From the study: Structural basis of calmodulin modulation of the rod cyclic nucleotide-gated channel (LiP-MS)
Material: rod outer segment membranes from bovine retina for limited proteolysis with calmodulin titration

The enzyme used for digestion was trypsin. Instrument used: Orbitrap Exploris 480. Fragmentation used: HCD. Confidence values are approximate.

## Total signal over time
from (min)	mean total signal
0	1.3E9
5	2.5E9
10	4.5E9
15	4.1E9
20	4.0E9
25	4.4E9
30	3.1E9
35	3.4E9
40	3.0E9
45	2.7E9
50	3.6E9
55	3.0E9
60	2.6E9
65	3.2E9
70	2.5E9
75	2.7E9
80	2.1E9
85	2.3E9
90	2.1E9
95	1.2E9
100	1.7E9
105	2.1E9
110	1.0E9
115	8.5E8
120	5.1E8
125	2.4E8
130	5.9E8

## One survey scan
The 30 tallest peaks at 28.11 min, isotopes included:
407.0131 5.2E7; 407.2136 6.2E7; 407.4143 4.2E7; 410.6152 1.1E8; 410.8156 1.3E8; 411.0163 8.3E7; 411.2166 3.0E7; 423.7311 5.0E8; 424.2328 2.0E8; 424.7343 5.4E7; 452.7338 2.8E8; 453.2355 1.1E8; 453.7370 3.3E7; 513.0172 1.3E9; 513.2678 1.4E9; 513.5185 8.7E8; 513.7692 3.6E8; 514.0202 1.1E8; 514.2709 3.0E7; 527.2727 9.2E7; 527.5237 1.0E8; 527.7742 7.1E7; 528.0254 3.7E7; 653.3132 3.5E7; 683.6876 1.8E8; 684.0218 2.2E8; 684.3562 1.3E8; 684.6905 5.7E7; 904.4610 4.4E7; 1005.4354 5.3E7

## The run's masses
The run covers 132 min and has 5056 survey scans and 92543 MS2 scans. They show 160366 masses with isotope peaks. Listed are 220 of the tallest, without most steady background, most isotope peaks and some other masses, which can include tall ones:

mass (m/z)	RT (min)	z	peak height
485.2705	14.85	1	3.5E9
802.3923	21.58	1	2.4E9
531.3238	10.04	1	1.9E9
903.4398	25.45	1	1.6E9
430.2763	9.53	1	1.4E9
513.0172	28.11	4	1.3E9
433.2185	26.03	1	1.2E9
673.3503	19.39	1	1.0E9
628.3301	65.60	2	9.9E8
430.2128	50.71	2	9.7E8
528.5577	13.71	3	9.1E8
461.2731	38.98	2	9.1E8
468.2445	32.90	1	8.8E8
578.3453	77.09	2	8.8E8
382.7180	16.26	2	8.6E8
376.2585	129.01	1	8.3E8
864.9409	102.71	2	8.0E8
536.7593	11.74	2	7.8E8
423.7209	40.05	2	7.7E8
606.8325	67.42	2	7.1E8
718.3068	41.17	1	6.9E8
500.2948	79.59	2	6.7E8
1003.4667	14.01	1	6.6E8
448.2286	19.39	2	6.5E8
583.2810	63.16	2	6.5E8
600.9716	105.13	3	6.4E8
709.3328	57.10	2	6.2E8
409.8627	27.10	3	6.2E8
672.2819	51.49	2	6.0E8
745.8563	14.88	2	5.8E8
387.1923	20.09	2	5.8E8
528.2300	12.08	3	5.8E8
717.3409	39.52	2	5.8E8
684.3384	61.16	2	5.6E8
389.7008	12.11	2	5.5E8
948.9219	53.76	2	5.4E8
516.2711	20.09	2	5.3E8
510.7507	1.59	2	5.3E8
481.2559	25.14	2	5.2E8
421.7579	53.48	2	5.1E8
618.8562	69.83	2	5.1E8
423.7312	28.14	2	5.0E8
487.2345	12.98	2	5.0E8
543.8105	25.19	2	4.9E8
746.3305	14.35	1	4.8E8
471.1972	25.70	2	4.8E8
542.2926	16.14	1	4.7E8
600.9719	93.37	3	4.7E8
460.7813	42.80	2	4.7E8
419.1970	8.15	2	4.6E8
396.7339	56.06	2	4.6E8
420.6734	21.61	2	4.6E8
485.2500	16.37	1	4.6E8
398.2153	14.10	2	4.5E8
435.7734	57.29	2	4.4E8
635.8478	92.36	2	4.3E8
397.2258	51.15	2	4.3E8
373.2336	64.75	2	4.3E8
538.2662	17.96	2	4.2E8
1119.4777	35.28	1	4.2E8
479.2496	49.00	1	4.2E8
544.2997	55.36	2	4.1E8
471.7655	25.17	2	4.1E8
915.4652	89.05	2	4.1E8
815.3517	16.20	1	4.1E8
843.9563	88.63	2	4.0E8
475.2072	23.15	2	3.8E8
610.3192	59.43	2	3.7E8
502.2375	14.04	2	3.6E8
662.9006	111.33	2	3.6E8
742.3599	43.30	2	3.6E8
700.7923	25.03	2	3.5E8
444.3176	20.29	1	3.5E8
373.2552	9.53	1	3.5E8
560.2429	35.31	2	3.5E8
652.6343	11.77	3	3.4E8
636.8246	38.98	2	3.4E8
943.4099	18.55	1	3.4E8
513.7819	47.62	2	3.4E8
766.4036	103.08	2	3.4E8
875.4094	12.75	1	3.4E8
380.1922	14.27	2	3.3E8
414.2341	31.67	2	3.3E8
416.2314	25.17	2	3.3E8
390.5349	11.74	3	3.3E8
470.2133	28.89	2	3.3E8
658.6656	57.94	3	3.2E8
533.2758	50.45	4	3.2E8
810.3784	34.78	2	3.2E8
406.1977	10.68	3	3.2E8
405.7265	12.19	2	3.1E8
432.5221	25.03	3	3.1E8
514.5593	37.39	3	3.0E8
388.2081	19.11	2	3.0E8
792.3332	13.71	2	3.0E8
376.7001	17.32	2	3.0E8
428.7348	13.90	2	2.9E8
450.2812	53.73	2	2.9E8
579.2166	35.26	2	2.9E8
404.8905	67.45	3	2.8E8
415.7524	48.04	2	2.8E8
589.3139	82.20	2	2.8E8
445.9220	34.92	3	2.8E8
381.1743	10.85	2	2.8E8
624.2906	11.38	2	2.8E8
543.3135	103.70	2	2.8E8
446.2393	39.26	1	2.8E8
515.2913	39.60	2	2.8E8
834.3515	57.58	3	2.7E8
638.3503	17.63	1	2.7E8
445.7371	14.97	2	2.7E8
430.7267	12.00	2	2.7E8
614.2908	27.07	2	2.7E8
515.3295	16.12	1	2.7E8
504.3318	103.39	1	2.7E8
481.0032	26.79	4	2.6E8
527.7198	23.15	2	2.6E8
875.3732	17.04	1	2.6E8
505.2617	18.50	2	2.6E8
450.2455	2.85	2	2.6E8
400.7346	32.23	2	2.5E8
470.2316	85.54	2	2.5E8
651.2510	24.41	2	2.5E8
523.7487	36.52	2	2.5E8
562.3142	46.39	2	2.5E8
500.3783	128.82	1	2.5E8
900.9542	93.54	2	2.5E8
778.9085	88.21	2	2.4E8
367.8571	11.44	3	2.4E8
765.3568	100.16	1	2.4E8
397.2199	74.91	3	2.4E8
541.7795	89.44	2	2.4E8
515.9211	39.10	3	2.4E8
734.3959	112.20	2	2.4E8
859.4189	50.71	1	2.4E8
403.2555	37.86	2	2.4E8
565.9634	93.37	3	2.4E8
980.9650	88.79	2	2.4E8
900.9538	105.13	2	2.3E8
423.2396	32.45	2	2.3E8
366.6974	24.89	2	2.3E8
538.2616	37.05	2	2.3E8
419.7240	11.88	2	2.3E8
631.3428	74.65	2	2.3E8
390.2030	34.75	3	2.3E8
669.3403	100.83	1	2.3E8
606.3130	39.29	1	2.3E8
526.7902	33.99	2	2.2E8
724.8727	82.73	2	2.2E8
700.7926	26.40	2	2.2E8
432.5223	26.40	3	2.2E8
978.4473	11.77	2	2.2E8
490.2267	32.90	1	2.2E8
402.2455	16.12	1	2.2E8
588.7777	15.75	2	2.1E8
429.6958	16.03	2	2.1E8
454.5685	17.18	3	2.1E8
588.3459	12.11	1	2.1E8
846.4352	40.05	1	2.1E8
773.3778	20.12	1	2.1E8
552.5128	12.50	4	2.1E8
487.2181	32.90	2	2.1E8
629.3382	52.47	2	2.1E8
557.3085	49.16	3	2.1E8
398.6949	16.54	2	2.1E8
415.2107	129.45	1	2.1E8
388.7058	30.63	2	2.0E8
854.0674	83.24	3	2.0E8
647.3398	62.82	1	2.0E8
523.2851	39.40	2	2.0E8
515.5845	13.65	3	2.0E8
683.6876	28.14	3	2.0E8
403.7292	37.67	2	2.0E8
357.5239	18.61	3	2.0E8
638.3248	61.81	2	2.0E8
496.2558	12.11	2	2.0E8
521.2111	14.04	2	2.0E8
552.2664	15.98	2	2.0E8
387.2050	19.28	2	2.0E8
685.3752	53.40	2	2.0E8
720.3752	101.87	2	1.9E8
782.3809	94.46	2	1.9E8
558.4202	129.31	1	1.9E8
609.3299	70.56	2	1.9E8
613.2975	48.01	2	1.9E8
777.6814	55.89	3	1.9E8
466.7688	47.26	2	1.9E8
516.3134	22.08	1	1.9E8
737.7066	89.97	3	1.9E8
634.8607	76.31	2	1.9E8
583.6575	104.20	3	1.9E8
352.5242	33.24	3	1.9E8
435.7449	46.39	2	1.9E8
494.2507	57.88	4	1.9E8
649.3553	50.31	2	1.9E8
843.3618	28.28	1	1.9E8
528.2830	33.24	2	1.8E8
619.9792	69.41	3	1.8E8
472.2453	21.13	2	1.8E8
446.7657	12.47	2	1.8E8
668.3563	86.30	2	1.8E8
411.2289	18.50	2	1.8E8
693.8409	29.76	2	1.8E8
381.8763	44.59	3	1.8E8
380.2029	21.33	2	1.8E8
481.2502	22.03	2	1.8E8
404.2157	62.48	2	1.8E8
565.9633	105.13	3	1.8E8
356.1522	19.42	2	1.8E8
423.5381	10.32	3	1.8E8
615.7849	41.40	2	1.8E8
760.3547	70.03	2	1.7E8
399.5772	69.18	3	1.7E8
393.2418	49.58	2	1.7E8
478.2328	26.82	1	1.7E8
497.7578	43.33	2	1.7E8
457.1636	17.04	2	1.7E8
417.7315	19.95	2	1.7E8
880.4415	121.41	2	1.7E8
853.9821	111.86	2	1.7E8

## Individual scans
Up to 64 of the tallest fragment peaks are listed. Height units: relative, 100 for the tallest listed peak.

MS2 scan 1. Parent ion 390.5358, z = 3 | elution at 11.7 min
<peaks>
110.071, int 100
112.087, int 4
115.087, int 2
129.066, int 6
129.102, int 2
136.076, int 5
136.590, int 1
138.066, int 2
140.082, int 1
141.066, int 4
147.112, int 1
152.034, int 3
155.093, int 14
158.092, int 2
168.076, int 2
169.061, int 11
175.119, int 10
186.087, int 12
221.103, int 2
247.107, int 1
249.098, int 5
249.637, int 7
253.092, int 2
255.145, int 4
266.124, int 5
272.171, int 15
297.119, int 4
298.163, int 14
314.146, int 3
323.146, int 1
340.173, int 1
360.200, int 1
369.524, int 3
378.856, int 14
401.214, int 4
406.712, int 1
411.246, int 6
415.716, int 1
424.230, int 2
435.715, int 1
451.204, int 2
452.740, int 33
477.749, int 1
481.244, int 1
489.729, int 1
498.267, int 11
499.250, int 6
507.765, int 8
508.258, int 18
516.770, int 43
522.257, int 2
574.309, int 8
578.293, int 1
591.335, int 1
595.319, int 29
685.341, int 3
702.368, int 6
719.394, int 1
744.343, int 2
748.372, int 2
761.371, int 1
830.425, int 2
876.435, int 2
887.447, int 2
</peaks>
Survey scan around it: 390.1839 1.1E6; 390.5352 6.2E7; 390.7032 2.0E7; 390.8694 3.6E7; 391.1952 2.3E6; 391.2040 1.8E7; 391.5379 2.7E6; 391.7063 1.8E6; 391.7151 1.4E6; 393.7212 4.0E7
Fragment assignments:
- 110.071: H immonium
- 112.087: R-NH3 immonium
- 136.076: Y immonium
- 136.590: y2 2+
- 158.092: y1-NH3
- 175.119: y1
- 186.087: internal QG
- 249.098: b2-NH3
- 255.145: y2-NH3
- 266.124: b2
- 272.171: y2
- 314.146: internal QGQ
- 323.146: b3
- 360.200: y5 2+
- 411.246: y3-NH3
- 415.716: y6-NH3 2+
- 424.230: y6 2+
- 451.204: b4
- 452.740: y7 2+
- 489.729: b8-NH3 2+
- 508.258: y8-NH3 2+
- 516.770: y8 2+
- 574.309: y4-NH3
- 591.335: y4
- 702.368: y5-NH3
- 719.394: y5
- 830.425: y6-NH3
- 887.447: y7-NH3
Peptide: HQGQQYRPR - 99%
Source protein: Regulator of G-protein signaling 9 (RGS9, O46469)

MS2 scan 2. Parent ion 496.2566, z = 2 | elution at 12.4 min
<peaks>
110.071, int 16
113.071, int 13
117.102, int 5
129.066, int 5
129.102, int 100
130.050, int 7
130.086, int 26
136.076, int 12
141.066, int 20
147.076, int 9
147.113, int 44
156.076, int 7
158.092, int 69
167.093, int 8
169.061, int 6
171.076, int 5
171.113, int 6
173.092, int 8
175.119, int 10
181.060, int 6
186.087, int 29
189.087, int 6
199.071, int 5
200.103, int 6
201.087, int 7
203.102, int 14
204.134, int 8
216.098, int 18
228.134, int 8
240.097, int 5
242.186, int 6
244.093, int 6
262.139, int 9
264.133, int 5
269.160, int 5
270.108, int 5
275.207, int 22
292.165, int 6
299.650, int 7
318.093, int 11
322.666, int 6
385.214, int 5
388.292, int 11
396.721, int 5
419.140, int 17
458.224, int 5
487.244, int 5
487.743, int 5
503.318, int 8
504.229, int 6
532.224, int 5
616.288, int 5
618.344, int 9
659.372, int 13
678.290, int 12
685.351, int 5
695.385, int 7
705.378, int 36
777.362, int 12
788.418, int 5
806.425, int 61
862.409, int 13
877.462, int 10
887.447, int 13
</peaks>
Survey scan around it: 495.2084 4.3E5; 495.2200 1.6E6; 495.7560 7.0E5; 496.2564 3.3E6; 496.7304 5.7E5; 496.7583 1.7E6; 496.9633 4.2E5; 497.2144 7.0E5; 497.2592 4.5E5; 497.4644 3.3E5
Fragment assignments:
- 129.102: y1-H2O
- 130.086: y1-NH3
- 147.113: y1
- 158.092: a2
- 169.061: b2-NH3
- 171.076: internal TS-H2O
- 173.092: internal AT
- 186.087: b2
- 189.087: internal TS
- 242.186: internal IK
- 270.108: b3-NH3
- 275.207: y2
- 318.093: internal SDD
- 388.292: y3
- 419.140: internal TSDD
- 487.743: precursor-NH3 2+
- 503.318: y4
- 618.344: y5
- 705.378: y6
- 788.418: y7-H2O
- 806.425: y7
- 877.462: y8
Peptide: NATSDDIKK - 99%
Source protein: DnaJ homolog subfamily C member 5 (DNAJC5, Q29455)

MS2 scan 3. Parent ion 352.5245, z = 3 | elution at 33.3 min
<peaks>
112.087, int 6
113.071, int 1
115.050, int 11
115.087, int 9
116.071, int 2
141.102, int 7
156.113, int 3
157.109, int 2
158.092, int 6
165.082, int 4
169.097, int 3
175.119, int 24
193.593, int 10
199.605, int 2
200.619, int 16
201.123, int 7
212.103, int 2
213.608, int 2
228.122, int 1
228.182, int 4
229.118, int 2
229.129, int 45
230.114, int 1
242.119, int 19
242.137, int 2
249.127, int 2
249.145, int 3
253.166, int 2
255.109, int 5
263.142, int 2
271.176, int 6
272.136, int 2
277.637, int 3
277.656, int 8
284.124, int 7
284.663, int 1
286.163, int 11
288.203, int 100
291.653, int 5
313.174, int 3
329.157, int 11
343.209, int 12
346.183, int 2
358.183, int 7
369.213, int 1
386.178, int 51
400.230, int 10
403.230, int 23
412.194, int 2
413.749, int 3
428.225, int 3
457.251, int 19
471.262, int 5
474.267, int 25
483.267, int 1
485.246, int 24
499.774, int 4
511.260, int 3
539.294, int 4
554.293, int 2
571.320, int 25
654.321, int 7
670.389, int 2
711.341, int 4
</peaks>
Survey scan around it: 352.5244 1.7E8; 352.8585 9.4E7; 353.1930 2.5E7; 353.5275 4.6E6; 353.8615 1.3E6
Fragment assignments:
- 112.087: R-NH3 immonium
- 115.050: b2
- 141.102: internal PA-CO
- 157.109: y1-H2O
- 158.092: y1-NH3
- 169.097: internal PA
- 175.119: y1
- 193.593: b4 2+
- 201.123: internal DL-CO
- 229.118: internal DL
- 271.176: y2-NH3
- 272.136: internal DR
- 284.124: internal PAD
- 286.163: y5 2+
- 288.203: y2
- 291.653: b6 2+
- 329.157: internal GDR
- 358.183: a4
- 386.178: b4
- 403.230: y3
- 413.749: y7 2+
- 428.225: internal GDRV
- 457.251: a5
- 471.262: y8 2+
- 474.267: y4
- 485.246: b5
- 499.774: y9 2+
- 554.293: y5-NH3
- 571.320: y5
- 670.389: y6
Peptide: GGDRVPADLR - 85% / GGDRVPADIR - 15%
These differ only by I and L, which have the same mass.
Source protein: Sodium/potassium-transporting ATPase subunit alpha (ATP1A3, A0A3Q1N346)

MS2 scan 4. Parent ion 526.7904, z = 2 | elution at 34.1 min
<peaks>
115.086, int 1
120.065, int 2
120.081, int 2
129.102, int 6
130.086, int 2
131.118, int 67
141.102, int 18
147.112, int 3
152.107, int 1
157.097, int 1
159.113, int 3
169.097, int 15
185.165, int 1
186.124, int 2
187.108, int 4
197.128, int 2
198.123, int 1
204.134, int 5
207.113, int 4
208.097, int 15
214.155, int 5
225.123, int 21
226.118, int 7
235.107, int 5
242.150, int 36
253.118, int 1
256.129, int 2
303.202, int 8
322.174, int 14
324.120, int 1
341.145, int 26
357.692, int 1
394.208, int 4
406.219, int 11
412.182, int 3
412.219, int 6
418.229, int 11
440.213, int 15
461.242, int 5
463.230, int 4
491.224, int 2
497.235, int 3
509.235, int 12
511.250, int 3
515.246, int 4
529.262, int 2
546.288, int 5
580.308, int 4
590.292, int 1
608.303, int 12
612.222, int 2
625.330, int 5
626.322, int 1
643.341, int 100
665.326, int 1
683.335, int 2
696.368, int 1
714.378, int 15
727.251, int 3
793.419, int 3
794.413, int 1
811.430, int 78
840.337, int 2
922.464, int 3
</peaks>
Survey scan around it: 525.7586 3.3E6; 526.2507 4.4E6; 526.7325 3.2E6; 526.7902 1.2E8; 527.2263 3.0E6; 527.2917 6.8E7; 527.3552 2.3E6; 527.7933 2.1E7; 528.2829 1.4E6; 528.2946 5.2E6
Fragment assignments:
- 129.102: y1-H2O
- 130.086: y1-NH3
- 141.102: internal PA-CO
- 147.112: y1
- 157.097: internal VG
- 169.097: internal PA
- 186.124: y2-H2O
- 187.108: y2-NH3
- 198.123: internal QP-CO
- 204.134: y2
- 214.155: a2
- 225.123: b2-NH3
- 226.118: internal QP
- 242.150: b2
- 303.202: y3
- 322.174: y6 2+
- 341.145: internal PQD
- 357.692: y7 2+
- 394.208: internal QPAP
- 406.219: y8 2+
- 412.182: internal APQD
- 418.229: y4
- 440.213: internal PQDV
- 461.242: y9-H2O 2+
- 497.235: internal PQDVG
- 509.235: internal PAPQD
- 529.262: y5-NH3
- 546.288: y5
- 608.303: internal PAPQDV
- 625.330: y6-H2O
- 643.341: y6
- 696.368: y7-H2O
- 714.378: y7
- 793.419: y8-H2O
- 811.430: y8
- 922.464: y9-NH3
Peptide: LQPAPQDVGK - 99%
Source protein: S-arrestin (SAG, P08168)

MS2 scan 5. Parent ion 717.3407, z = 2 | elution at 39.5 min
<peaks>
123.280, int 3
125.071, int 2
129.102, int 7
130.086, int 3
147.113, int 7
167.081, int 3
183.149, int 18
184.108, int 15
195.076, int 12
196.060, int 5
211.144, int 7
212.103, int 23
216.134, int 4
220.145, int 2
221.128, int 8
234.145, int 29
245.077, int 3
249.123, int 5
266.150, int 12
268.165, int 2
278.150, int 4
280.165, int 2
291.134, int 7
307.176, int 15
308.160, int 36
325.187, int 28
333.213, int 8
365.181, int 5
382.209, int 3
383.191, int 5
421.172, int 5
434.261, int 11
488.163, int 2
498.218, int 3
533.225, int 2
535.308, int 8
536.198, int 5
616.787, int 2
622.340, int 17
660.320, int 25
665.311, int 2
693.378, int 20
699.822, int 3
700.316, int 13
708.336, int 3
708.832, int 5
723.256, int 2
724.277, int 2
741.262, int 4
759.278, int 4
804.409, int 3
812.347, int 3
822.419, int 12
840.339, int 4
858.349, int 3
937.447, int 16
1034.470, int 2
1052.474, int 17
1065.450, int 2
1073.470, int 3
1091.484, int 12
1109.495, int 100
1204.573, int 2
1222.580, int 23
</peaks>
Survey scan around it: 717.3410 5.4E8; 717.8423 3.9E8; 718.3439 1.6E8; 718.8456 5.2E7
Fragment assignments:
- 129.102: y1-H2O
- 130.086: y1-NH3
- 147.113: y1
- 183.149: internal PL-CO
- 184.108: a2
- 195.076: b2-NH3
- 211.144: internal PL
- 212.103: b2
- 216.134: y2-H2O
- 234.145: y2
- 245.077: internal DE
- 268.165: internal PLG
- 307.176: b3-H2O
- 308.160: b3-NH3
- 325.187: b3
- 333.213: y3
- 365.181: b4-NH3
- 382.209: b4
- 383.191: internal PLGD
- 434.261: y4
- 498.218: internal PLGDD
- 535.308: y5
- 622.340: y6
- 660.320: y13 2+
- 693.378: y7
- 708.336: precursor-H2O 2+
- 708.832: precursor-NH3 2+
- 724.277: b7-NH3
- 804.409: y8-H2O
- 812.347: b8
- 822.419: y8
- 937.447: y9
- 1034.470: y10-H2O
- 1052.474: y10
- 1091.484: y11-H2O
- 1109.495: y11
- 1204.573: y12-H2O
- 1222.580: y12
Peptide: NPLGDDEASTTVSK - 99%
Source protein: Rhodopsin (RHO, P02699)

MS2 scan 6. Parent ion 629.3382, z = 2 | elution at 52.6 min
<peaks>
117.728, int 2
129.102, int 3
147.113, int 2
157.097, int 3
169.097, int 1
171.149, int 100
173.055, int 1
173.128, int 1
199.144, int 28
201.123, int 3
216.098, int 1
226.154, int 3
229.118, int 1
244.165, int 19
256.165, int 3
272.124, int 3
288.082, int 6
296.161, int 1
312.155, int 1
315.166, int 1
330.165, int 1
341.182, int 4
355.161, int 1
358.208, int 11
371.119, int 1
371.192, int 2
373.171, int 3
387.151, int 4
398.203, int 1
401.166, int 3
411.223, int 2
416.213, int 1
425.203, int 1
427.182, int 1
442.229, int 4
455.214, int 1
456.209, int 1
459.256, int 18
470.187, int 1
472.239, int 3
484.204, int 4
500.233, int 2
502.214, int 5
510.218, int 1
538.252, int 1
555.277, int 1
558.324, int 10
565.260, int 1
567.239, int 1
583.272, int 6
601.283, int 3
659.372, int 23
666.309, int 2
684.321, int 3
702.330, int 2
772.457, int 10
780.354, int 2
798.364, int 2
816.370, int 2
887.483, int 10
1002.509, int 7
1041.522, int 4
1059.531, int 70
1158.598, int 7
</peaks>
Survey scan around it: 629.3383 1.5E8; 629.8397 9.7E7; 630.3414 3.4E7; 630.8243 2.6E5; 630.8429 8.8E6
Fragment assignments:
- 129.102: y1-H2O
- 147.113: y1
- 157.097: internal VG
- 171.149: a2
- 173.055: internal GD
- 173.128: internal TV-CO
- 199.144: b2
- 201.123: internal TV
- 216.098: internal TN
- 226.154: y2-H2O
- 229.118: internal DL
- 244.165: y2
- 256.165: b3
- 272.124: internal VGD
- 288.082: internal GDD
- 312.155: internal DLT-H2O
- 315.166: internal VTN
- 330.165: internal DLT
- 341.182: y3-NH3
- 358.208: y3
- 371.192: b4
- 387.151: internal VGDD
- 401.166: internal GDDL
- 416.213: internal TVTN
- 442.229: y4-NH3
- 459.256: y4
- 558.324: y5
- 659.372: y6
- 772.457: y7
- 887.483: y8
- 1002.509: y9
- 1041.522: y10-H2O
- 1059.531: y10
- 1158.598: y11
Peptide: VVGDDLTVTNPK - 99%
Source protein: Alpha-enolase (ENO1, Q9XSJ4)

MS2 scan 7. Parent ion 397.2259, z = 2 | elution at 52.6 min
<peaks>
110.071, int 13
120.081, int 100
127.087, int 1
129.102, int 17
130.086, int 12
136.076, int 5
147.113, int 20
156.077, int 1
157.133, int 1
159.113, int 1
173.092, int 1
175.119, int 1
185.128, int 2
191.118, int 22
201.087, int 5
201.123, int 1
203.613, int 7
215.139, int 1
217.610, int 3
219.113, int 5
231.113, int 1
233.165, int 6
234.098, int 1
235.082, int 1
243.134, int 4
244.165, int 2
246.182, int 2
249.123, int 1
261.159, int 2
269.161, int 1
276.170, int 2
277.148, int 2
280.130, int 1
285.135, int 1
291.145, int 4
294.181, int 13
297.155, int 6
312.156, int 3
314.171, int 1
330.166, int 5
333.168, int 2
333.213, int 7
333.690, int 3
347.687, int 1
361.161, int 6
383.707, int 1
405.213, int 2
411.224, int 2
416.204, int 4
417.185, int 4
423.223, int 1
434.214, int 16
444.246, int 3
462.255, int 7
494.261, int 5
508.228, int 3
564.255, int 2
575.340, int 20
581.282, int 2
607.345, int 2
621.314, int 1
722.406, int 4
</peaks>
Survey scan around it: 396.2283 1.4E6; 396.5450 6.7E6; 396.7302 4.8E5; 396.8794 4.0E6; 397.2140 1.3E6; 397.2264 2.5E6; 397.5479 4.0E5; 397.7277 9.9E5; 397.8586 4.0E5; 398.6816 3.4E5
Fragment assignments:
- 120.081: F immonium
- 129.102: y1-H2O
- 130.086: y1-NH3
- 147.113: y1
- 191.118: a2
- 215.139: internal LE-CO
- 219.113: b2
- 233.165: internal FL-CO
- 243.134: internal LE
- 246.182: y2
- 261.159: internal FL
- 312.156: internal LES-H2O
- 330.166: internal LES
- 333.213: y3
- 444.246: y4-H2O
- 462.255: y4
- 575.340: y5
- 722.406: y6
Peptide: AFLESVK - 99%
Source protein: Peripherin-2 (PRPH2, P17810)

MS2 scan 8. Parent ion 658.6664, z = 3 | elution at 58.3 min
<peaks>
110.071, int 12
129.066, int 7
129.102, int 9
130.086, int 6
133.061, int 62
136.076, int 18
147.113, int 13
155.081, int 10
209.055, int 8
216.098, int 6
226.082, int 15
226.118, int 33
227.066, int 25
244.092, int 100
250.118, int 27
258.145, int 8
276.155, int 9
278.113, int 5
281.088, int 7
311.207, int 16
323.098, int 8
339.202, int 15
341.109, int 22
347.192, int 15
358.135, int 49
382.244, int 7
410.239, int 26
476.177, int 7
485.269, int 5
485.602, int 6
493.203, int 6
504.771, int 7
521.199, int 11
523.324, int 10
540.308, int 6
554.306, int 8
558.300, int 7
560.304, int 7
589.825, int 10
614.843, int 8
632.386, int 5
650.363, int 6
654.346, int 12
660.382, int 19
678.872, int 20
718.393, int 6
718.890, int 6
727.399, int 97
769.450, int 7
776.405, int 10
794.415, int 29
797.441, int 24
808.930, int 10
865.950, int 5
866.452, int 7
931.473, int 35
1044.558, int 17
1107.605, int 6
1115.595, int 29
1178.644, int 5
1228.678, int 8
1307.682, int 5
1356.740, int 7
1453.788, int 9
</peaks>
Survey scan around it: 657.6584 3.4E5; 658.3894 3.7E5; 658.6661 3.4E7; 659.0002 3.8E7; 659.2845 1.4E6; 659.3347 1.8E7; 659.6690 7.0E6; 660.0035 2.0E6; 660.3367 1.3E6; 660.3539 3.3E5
Fragment assignments:
- 110.071: H immonium
- 129.066: internal GA
- 129.102: y1-H2O
- 130.086: y1-NH3
- 136.076: Y immonium
- 147.113: y1
- 155.081: internal PG
- 216.098: a2
- 226.082: b2-H2O
- 226.118: internal PGA
- 227.066: b2-NH3
- 244.092: b2
- 250.118: internal NY-CO
- 258.145: y2-H2O
- 276.155: y2
- 278.113: internal NY
- 339.202: internal PGAI
- 341.109: b3-NH3
- 347.192: y3
- 358.135: b3
- 410.239: internal PGAIA
- 493.203: a4
- 521.199: b4
- 523.324: internal PGAIAI
- 558.300: y10 2+
- 560.304: y5
- 614.843: y11 2+
- 650.363: y12 2+
- 678.872: y13 2+
- 718.393: y14-H2O 2+
- 718.890: y14-NH3 2+
- 727.399: y14 2+
- 776.405: y7-H2O
- 794.415: y7
- 808.930: y15 2+
- 865.950: y16 2+
- 866.452: y16 2+ iso1
- 931.473: y8
- 1044.558: y9
- 1115.595: y10
- 1228.678: y11
- 1356.740: y13
- 1453.788: y14
Peptide: DQNYPGAIAIHHPNVAEK - 99%
Source protein: Protease 1 (P15636, Achromobacter lyticus), a common contaminant

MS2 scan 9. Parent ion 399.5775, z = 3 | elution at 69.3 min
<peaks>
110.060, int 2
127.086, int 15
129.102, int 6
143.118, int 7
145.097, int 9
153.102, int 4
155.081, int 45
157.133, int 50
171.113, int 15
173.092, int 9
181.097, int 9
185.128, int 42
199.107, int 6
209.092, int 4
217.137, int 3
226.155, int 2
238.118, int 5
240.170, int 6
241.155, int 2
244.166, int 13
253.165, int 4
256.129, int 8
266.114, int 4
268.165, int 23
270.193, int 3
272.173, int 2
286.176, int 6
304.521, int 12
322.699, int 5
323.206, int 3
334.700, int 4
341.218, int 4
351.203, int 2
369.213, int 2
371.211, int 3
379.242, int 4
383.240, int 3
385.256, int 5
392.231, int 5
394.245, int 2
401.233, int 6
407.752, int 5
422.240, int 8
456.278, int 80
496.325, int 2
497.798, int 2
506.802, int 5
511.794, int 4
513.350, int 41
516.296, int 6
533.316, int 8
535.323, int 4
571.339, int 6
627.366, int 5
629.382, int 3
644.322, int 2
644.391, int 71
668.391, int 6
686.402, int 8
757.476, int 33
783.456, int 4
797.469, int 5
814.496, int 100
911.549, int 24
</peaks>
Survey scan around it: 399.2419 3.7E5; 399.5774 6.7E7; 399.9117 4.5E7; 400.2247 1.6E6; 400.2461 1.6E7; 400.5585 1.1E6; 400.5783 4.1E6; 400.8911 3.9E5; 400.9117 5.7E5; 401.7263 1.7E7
Fragment assignments:
- 127.086: internal PG-CO
- 129.102: y1-H2O
- 143.118: internal GL-CO
- 145.097: internal AT-CO
- 155.081: internal PG
- 157.133: a2
- 171.113: internal GL
- 173.092: internal AT
- 181.097: internal TP-H2O
- 185.128: b2
- 199.107: internal TP
- 226.155: y2-H2O
- 238.118: internal TPG-H2O
- 244.166: y2
- 256.129: internal TPG
- 268.165: b3-H2O
- 270.193: internal IR
- 286.176: b3
- 304.521: y8 3+
- 322.699: y5 2+
- 369.213: internal TPGL
- 379.242: y6 2+
- 383.240: y3-NH3
- 401.233: internal MIR
- 407.752: y7 2+
- 422.240: b5-H2O
- 456.278: y8 2+
- 496.325: y4-NH3
- 497.798: y9-H2O 2+
- 506.802: y9 2+
- 513.350: y4
- 533.316: y10-H2O 2+
- 535.323: b6-H2O
- 627.366: y5-NH3
- 644.391: y5
- 668.391: internal PGLMIR
- 757.476: y6
- 814.496: y7
- 911.549: y8
Peptide: LATPGLMIRPK - 99%
Source protein: Sodium/potassium-transporting ATPase subunit beta-2 (ATP1B2, Q28030)

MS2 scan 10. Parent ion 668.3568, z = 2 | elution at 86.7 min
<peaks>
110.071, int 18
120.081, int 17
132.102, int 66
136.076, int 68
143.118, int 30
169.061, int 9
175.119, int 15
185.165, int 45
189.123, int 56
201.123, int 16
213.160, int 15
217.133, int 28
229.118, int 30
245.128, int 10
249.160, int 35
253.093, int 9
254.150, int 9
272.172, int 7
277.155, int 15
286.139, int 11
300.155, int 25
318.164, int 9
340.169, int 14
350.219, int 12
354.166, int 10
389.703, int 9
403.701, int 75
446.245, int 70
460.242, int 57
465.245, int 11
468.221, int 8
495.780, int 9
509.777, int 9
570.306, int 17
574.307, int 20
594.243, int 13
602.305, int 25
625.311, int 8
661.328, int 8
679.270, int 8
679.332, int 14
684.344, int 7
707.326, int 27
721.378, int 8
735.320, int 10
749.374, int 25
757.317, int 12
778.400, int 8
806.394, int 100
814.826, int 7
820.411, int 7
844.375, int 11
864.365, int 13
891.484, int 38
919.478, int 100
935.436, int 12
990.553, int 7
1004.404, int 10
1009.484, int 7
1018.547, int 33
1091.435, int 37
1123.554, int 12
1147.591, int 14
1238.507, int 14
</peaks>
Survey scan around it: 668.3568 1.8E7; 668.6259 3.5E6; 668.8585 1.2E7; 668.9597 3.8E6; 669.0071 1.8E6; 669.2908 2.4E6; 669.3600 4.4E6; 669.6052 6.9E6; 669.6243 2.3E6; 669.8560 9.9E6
Fragment assignments:
- 110.071: H immonium
- 120.081: F immonium
- 132.102: y1
- 185.165: a2
- 189.123: y2
- 201.123: internal VE-CO
- 213.160: b2
- 229.118: internal VE
- 253.093: internal HD
- 286.139: internal VEG
- 300.155: y3-H2O
- 318.164: y3
- 350.219: b3
- 403.701: b7 2+
- 460.242: b8 2+
- 465.245: b4
- 509.777: b9 2+
- 574.307: a5
- 602.305: b5
- 721.378: a6
- 749.374: b6
- 778.400: a7
- 806.394: b7
- 891.484: a8
- 919.478: b8
- 990.553: a9
- 1018.547: b9
- 1123.554: y10
- 1147.591: b10
Peptide: VIHDHFGIVEGL - 99%
Source protein: Glyceraldehyde-3-phosphate dehydrogenase (GAPDH, P10096)

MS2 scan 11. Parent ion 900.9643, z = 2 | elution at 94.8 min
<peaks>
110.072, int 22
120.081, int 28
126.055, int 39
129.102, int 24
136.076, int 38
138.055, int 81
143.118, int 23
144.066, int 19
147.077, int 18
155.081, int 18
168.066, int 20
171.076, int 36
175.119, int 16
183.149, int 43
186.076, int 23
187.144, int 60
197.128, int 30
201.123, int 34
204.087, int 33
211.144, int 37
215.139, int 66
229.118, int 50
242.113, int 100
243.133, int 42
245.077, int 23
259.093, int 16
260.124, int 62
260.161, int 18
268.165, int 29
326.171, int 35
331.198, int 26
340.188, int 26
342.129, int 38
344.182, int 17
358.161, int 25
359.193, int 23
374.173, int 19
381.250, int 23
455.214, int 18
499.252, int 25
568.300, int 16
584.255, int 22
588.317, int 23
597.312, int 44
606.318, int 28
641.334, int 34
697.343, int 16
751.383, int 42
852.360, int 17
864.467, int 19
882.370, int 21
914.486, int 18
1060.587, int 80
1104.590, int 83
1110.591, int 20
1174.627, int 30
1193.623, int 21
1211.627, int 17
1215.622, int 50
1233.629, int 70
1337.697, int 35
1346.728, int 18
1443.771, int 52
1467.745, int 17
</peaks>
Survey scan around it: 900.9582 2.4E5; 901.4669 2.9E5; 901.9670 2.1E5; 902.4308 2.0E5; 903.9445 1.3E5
Fragment assignments:
- 201.123: a2
- 215.139: y2-H2O
- 229.118: b2
- 340.188: internal EPL
- 342.129: internal DEP
- 358.161: b3
- 455.214: b4
- 568.300: b5
- 697.343: b6
- 1104.590: y10
- 1215.622: y11-H2O
- 1233.629: y11
- 1346.728: y12
- 1443.771: y13
- 1467.745: b13
Peptide: IDEPLEGSEDRIITIT - 90%
Source protein: Heterogeneous nuclear ribonucleoprotein K (HNRNPK, Q3T0D0)

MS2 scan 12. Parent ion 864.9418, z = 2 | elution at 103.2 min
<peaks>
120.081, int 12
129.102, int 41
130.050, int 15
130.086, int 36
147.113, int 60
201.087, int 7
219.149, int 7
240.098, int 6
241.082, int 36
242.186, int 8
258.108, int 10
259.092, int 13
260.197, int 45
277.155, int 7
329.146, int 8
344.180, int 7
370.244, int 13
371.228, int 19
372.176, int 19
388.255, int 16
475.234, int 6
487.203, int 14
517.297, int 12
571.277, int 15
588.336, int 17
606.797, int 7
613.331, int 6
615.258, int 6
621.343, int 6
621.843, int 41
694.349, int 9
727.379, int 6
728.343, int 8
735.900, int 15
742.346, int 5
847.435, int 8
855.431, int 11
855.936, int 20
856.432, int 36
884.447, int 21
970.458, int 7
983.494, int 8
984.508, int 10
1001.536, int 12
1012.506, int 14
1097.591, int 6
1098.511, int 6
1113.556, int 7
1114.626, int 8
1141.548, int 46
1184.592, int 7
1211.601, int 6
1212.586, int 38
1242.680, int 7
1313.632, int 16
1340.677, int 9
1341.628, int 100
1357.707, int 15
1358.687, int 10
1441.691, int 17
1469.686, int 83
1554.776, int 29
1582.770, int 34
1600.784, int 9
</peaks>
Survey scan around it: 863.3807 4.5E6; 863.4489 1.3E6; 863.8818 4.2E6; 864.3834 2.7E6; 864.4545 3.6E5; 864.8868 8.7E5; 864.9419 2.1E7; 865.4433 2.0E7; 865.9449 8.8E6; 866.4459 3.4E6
Fragment assignments:
- 129.102: y1-H2O
- 130.050: b1
- 130.086: y1-NH3
- 147.113: y1
- 201.087: internal EA
- 240.098: internal QE-H2O
- 241.082: b2-H2O
- 242.186: y2-H2O
- 258.108: internal QE
- 259.092: b2
- 260.197: y2
- 329.146: internal QEA
- 344.180: a3
- 370.244: y3-H2O
- 371.228: y3-NH3
- 372.176: b3
- 388.255: y3
- 487.203: b4
- 517.297: y4
- 571.277: b9 2+
- 588.336: y5
- 606.797: b10 2+
- 613.331: y10-NH3 2+
- 615.258: b5
- 621.843: y10 2+
- 727.379: y12-NH3 2+
- 728.343: b6
- 735.900: y12 2+
- 855.936: precursor-H2O 2+
- 856.432: precursor-NH3 2+
- 884.447: b7
- 984.508: y8-NH3
- 1001.536: y8
- 1012.506: b8
- 1097.591: y9-NH3
- 1113.556: a9
- 1114.626: y9
- 1141.548: b9
- 1184.592: a10
- 1212.586: b10
- 1242.680: y10
- 1313.632: a11
- 1340.677: y11-NH3
- 1341.628: b11
- 1357.707: y11
- 1441.691: a12
- 1469.686: b12
- 1554.776: a13
- 1582.770: b13
Peptide: [Acetyl]-SELDQLRQEAEQLK - 99%
Source protein: Guanine nucleotide-binding protein G(I)/G(S)/G(T) subunit beta-1 (GNB1, P62871)

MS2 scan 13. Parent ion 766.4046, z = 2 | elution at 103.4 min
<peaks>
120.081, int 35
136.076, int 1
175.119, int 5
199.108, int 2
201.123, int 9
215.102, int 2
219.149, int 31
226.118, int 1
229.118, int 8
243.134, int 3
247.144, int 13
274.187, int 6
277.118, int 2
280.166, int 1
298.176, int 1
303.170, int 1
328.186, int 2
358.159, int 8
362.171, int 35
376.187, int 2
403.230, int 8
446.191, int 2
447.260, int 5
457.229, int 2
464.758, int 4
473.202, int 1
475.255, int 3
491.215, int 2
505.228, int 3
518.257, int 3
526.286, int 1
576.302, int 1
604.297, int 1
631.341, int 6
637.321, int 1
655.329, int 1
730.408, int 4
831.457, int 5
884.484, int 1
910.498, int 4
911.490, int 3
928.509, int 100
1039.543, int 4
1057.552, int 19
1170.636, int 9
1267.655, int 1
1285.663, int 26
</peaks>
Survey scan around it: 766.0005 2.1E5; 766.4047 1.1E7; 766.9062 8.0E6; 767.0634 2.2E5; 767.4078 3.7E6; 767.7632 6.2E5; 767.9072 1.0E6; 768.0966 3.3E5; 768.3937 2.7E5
Fragment assignments:
- 120.081: F immonium
- 175.119: y1
- 199.108: internal PT
- 201.123: internal TV
- 215.102: internal VD
- 219.149: a2
- 229.118: internal DL
- 243.134: internal LE
- 247.144: b2
- 274.187: y2
- 280.166: internal PTV-H2O
- 298.176: internal PTV
- 328.186: internal VDL
- 358.159: internal DLE
- 362.171: b3
- 403.230: y3
- 447.260: a4
- 457.229: internal VDLE
- 464.758: y8 2+
- 475.255: b4
- 518.257: y4
- 526.286: internal PTVID
- 576.302: a5
- 604.297: b5
- 631.341: y5
- 655.329: internal PTVIDE
- 730.408: y6
- 831.457: y7
- 910.498: y8-H2O
- 911.490: y8-NH3
- 928.509: y8
- 1039.543: y9-H2O
- 1057.552: y9
- 1170.636: y10
- 1267.655: y11-H2O
- 1285.663: y11
Peptide: FVDLEPTVIDEVR - 99%
Source protein: Tubulin alpha-1B chain (P81947) (or a close relative)

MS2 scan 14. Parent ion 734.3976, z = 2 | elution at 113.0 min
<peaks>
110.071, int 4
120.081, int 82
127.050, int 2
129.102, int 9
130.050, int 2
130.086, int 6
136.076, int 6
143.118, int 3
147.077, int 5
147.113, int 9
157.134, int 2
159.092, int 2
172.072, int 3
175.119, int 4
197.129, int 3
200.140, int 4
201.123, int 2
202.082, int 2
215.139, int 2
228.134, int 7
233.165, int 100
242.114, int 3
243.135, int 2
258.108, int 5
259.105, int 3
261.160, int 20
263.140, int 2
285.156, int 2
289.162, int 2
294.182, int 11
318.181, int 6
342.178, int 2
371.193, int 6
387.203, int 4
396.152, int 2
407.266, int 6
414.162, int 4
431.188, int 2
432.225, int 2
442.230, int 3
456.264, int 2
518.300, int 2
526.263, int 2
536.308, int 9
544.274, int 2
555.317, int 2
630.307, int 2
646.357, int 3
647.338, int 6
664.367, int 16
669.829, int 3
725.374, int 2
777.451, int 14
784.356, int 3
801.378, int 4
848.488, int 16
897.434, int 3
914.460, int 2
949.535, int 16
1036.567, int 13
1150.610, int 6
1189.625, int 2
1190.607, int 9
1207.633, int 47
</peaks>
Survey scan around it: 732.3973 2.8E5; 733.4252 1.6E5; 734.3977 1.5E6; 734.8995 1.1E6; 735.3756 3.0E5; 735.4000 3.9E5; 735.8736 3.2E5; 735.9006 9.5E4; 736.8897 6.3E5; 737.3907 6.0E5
Fragment assignments:
- 120.081: F immonium
- 129.102: y1-H2O
- 130.086: y1-NH3
- 147.113: y1
- 172.072: internal GN
- 202.082: internal NS
- 215.139: internal EL-CO
- 233.165: a2
- 243.135: internal EL
- 258.108: internal QE
- 259.105: internal GNS
- 261.160: b2
- 285.156: internal IGN
- 294.182: y2
- 318.181: b3
- 371.193: internal IQE
- 407.266: y3
- 432.225: b4
- 442.230: internal AIQE
- 518.300: y4-H2O
- 536.308: y4
- 646.357: y5-H2O
- 647.338: y5-NH3
- 664.367: y5
- 777.451: y6
- 848.488: y7
- 949.535: y8
- 1036.567: y9
- 1150.610: y10
- 1189.625: y11-H2O
- 1190.607: y11-NH3
- 1207.633: y11
Peptide: FIGNSTAIQELFK - 99%
Source protein: Tubulin beta-4B chain (TUBB4B, Q3MHM5) (or a close relative)

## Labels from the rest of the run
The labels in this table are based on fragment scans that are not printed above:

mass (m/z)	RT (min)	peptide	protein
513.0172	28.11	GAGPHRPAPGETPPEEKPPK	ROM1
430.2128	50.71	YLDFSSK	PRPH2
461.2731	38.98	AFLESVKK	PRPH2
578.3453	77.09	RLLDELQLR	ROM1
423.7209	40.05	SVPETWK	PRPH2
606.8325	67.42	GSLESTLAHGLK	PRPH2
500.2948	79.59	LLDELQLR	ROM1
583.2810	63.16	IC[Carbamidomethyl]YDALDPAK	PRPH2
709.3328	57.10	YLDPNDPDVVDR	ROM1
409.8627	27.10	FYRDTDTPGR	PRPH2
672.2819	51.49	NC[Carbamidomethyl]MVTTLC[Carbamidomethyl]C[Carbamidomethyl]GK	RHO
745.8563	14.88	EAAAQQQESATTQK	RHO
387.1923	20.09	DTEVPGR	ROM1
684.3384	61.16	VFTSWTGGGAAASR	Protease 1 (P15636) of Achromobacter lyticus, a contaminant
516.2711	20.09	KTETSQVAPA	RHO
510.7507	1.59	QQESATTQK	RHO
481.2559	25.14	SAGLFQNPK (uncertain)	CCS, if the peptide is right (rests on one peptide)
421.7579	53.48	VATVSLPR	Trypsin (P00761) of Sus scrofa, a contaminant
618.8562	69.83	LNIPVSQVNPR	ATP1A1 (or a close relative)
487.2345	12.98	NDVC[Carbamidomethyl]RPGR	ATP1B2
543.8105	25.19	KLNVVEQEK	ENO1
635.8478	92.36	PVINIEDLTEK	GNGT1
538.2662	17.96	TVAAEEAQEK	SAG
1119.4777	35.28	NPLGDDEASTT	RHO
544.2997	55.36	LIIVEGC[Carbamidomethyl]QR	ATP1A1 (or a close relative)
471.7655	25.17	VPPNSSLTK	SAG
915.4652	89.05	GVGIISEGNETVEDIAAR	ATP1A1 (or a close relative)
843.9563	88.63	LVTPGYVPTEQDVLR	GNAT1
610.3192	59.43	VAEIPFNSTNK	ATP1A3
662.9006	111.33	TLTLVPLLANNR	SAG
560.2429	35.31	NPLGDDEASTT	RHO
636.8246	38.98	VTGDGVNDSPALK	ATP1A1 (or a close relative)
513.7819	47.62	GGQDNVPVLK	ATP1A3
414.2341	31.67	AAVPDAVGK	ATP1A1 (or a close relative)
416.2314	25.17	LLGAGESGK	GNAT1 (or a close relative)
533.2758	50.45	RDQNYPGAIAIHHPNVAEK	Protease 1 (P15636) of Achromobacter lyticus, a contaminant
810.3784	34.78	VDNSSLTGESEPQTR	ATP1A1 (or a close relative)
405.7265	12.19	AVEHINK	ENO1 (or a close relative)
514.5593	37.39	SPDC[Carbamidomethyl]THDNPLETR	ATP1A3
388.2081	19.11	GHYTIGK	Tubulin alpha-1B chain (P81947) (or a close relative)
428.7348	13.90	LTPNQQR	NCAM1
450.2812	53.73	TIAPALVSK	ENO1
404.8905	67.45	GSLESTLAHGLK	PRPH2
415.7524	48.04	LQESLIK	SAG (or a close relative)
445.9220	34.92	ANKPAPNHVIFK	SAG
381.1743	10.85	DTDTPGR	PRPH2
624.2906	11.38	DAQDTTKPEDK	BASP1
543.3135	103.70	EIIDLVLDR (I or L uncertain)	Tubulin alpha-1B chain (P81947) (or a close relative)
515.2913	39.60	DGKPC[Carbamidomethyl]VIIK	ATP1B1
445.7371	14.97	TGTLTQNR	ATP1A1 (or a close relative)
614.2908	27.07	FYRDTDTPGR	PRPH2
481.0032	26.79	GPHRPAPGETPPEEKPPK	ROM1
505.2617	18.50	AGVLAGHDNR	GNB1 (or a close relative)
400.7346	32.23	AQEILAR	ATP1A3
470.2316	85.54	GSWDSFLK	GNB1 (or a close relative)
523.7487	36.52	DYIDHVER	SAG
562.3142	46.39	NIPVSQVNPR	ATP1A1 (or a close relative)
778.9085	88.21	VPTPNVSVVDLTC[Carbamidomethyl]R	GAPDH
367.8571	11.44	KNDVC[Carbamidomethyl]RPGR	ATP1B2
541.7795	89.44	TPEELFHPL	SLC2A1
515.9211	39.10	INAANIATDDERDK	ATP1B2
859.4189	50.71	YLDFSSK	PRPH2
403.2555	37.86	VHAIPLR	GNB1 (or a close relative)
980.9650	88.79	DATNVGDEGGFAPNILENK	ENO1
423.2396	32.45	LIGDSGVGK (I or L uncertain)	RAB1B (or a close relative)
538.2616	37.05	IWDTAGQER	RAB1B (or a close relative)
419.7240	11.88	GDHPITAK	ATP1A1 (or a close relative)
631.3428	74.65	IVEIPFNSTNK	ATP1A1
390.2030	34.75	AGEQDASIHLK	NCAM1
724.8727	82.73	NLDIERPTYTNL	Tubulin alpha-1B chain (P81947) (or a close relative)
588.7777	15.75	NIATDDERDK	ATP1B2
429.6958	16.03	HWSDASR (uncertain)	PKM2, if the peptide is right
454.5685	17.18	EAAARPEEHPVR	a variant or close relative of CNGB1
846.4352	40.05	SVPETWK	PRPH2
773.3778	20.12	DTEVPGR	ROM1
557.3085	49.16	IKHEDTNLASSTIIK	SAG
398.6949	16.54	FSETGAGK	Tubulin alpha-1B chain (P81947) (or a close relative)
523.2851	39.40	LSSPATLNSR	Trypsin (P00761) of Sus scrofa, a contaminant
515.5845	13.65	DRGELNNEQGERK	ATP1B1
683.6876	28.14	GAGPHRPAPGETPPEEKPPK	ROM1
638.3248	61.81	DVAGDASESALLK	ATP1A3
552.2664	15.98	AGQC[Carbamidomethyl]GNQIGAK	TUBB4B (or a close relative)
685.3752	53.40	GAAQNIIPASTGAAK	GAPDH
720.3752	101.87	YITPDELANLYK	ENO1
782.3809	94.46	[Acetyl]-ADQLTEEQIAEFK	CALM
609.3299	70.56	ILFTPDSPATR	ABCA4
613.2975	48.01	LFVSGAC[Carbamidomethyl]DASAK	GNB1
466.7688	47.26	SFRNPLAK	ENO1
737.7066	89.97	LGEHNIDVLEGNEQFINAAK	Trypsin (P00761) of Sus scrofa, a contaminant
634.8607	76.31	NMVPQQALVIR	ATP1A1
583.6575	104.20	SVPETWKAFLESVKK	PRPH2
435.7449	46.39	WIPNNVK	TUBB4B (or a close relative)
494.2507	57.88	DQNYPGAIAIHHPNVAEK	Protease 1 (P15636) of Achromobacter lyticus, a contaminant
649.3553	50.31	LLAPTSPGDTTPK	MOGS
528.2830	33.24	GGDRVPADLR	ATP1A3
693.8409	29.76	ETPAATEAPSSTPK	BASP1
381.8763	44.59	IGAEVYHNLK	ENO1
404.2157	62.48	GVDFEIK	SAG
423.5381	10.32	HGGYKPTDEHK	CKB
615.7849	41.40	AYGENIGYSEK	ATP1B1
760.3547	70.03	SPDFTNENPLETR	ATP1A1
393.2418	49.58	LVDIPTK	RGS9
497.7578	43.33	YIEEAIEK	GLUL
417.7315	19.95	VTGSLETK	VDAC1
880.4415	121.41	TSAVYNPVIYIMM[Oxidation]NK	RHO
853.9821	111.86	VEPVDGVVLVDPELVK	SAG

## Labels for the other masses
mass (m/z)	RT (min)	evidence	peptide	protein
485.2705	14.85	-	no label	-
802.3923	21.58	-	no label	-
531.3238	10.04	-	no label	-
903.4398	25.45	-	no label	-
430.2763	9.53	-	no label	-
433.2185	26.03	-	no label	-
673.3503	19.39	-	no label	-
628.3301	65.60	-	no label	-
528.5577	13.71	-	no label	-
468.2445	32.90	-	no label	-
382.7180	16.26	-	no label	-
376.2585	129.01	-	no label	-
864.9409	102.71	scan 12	[Acetyl]-SELDQLRQEAEQLK	GNB1
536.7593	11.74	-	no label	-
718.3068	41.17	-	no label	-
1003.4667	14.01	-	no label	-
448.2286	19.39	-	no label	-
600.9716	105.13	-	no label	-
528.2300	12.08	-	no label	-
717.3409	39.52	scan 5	NPLGDDEASTTVSK	RHO
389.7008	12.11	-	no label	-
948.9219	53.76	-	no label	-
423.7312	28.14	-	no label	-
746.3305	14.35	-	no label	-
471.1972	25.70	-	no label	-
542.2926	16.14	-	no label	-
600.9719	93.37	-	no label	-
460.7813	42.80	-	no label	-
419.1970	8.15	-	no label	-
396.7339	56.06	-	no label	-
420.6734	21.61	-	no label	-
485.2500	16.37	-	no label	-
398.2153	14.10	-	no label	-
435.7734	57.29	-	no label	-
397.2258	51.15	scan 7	AFLESVK	PRPH2
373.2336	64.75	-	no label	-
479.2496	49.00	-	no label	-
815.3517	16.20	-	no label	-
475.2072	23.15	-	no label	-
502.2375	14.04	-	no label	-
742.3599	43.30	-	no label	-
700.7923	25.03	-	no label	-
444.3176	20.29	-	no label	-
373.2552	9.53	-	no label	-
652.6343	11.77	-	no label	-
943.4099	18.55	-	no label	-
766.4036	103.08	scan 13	FVDLEPTVIDEVR	Tubulin alpha-1B chain (P81947) (or a close relative)
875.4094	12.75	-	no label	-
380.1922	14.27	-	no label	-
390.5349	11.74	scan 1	HQGQQYRPR	RGS9
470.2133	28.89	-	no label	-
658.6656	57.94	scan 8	DQNYPGAIAIHHPNVAEK	Protease 1 (P15636) of Achromobacter lyticus, a contaminant
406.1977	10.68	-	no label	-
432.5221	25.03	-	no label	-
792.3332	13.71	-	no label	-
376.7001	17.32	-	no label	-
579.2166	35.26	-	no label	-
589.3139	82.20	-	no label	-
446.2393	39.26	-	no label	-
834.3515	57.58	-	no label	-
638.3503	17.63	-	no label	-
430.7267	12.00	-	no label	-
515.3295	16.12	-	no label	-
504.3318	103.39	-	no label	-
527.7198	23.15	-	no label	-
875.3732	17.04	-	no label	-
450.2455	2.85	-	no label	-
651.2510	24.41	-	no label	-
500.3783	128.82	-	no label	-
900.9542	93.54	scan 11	IDEPLEGSEDRIITIT	HNRNPK
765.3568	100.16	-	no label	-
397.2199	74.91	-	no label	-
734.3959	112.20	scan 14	FIGNSTAIQELFK	TUBB4B (or a close relative)
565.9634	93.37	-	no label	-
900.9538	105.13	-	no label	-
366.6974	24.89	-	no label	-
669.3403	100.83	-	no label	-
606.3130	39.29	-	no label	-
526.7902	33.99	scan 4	LQPAPQDVGK	SAG
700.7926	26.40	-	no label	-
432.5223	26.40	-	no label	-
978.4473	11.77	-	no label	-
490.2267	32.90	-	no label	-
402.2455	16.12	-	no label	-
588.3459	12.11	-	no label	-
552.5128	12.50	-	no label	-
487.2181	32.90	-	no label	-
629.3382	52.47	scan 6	VVGDDLTVTNPK	ENO1
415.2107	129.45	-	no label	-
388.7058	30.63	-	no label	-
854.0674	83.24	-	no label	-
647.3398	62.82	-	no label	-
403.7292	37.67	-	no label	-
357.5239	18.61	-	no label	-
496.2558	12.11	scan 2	NATSDDIKK	DNAJC5
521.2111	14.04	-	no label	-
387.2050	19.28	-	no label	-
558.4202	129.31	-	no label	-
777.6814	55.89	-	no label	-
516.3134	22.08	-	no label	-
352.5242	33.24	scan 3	GGDRVPADLR	ATP1A3
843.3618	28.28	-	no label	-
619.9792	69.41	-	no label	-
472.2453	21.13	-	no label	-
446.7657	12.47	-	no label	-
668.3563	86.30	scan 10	VIHDHFGIVEGL	GAPDH
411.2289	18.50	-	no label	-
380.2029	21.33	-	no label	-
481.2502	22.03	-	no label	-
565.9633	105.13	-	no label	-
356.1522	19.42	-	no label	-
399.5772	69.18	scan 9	LATPGLMIRPK	ATP1B2
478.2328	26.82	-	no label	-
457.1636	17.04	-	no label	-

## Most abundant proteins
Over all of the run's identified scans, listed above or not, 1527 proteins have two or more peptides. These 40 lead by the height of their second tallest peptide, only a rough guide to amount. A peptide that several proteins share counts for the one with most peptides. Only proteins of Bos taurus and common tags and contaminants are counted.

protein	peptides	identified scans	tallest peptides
Peripherin-2 (PRPH2, P17810)	48	244	9.7E8 9.1E8 7.7E8
Rod outer segment membrane protein 1 (ROM1, P52205)	36	163	1.3E9 8.8E8 6.7E8
Rhodopsin (RHO, P02699)	57	306	6.0E8 5.8E8 5.8E8
Sodium/potassium-transporting ATPase subunit alpha-1 (ATP1A1, Q08DA1)	154	459	5.1E8 4.1E8 4.1E8
S-arrestin (SAG, P08168)	110	374	4.2E8 4.1E8 3.6E8
Guanine nucleotide-binding protein G(t) subunit alpha-1 (GNAT1, P04695)	70	157	4.0E8 3.5E8 3.3E8
Sodium/potassium-transporting ATPase subunit alpha (ATP1A3, A0A3Q1N346)	92	297	3.7E8 3.4E8 3.0E8
Protease 1 (P15636, Achromobacter lyticus), a common contaminant	32	156	5.6E8 3.2E8 3.2E8
Alpha-enolase (ENO1, Q9XSJ4)	80	285	4.9E8 3.1E8 2.9E8
Tubulin alpha-1B chain (P81947) (or a close relative)	99	269	3.4E8 3.0E8 2.8E8
Guanine nucleotide-binding protein G(I)/G(S)/G(T) subunit beta-1 (GNB1, P62871)	58	168	8.0E8 2.6E8 2.5E8
Tubulin beta-4B chain (TUBB4B, Q3MHM5)	124	391	3.5E8 2.4E8 2.0E8
Sodium/potassium-transporting ATPase subunit beta-2 (ATP1B2, Q28030)	43	163	5.0E8 2.4E8 2.4E8
Neural cell adhesion molecule 1 (NCAM1, P31836)	96	286	2.9E8 2.3E8 1.8E8
Ras-related protein Rab-1B (RAB1B, Q2HJH2)	52	111	2.3E8 2.3E8 1.3E8
Glyceraldehyde-3-phosphate dehydrogenase (GAPDH, P10096)	65	207	2.4E8 2.0E8 1.8E8
Sodium/potassium-transporting ATPase subunit beta (ATP1B1, G3MWR4)	47	135	2.8E8 2.0E8 1.8E8
Trypsin (P00761, Sus scrofa), a common contaminant	12	64	5.1E8 2.0E8 1.9E8
Brain acid soluble protein 1 (BASP1, P80724)	56	160	2.8E8 1.8E8 1.7E8
Regulator of G-protein signaling 9 (RGS9, O46469)	76	162	3.3E8 1.7E8 1.3E8
Retinal-specific phospholipid-transporting ATPase ABCA4 (ABCA4, F1MWM0)	241	605	1.9E8 1.6E8 1.6E8
Glutamine synthetase (GLUL, P15103)	46	130	1.7E8 1.6E8 1.4E8
Hemoglobin subunit alpha (HBA, P01966)	30	118	1.5E8 1.5E8 1.4E8
Solute carrier family 2, facilitated glucose transporter member 1 (SLC2A1, P27674)	32	97	2.4E8 1.5E8 1.3E8
Guanine nucleotide-binding protein G(T) subunit gamma-T1 (GNGT1, P02698)	15	44	4.3E8 1.4E8 2.4E7
Cyclic nucleotide-gated channel beta-1 (CNGB1, Q28181)	99	204	2.1E8 1.3E8 9.9E7
Creatine kinase B-type (CKB, Q5EA61)	47	145	1.8E8 1.3E8 1.1E8
Basigin (BSG, F6RFP6)	41	138	1.6E8 1.3E8 1.2E8
Non-selective voltage-gated ion channel VDAC1 (VDAC1, P45879)	31	110	1.7E8 1.3E8 1.1E8
ADP/ATP translocase 1 (SLC25A4, P02722)	36	64	1.6E8 1.3E8 9.8E7
Calmodulin (CALM, P62157)	19	63	1.9E8 1.3E8 1.0E8
Retinal guanylyl cyclase 1 (GUCY2D, P55203)	113	271	1.1E8 1.1E8 9.1E7
Actin, cytoplasmic 2 (ACTG1, P63258)	53	134	1.2E8 1.1E8 9.0E7
Regulator of G-protein signaling 9-binding protein (RGS9BP, Q8MJG0)	42	89	1.3E8 1.1E8 5.5E7
Sodium/potassium/calcium exchanger 1 (SLC24A1, Q28139)	55	110	1.2E8 1.0E8 8.6E7
Guanine nucleotide-binding protein G(o) subunit alpha (GNAO1, P08239)	46	109	1.1E8 9.5E7 9.3E7
Guanine nucleotide-binding protein subunit beta-5 (GNB5, A0AAA9TXR3)	43	103	1.2E8 9.4E7 8.5E7
Hemoglobin subunit beta (HBB, P02070)	26	80	1.2E8 9.4E7 8.7E7
Syntaxin-binding protein 1 (STXBP1, P61763)	84	187	1.2E8 9.3E7 8.7E7
Monocarboxylate transporter 1 (SLC16A1, Q3MHW6)	33	98	1.4E8 9.1E7 6.3E7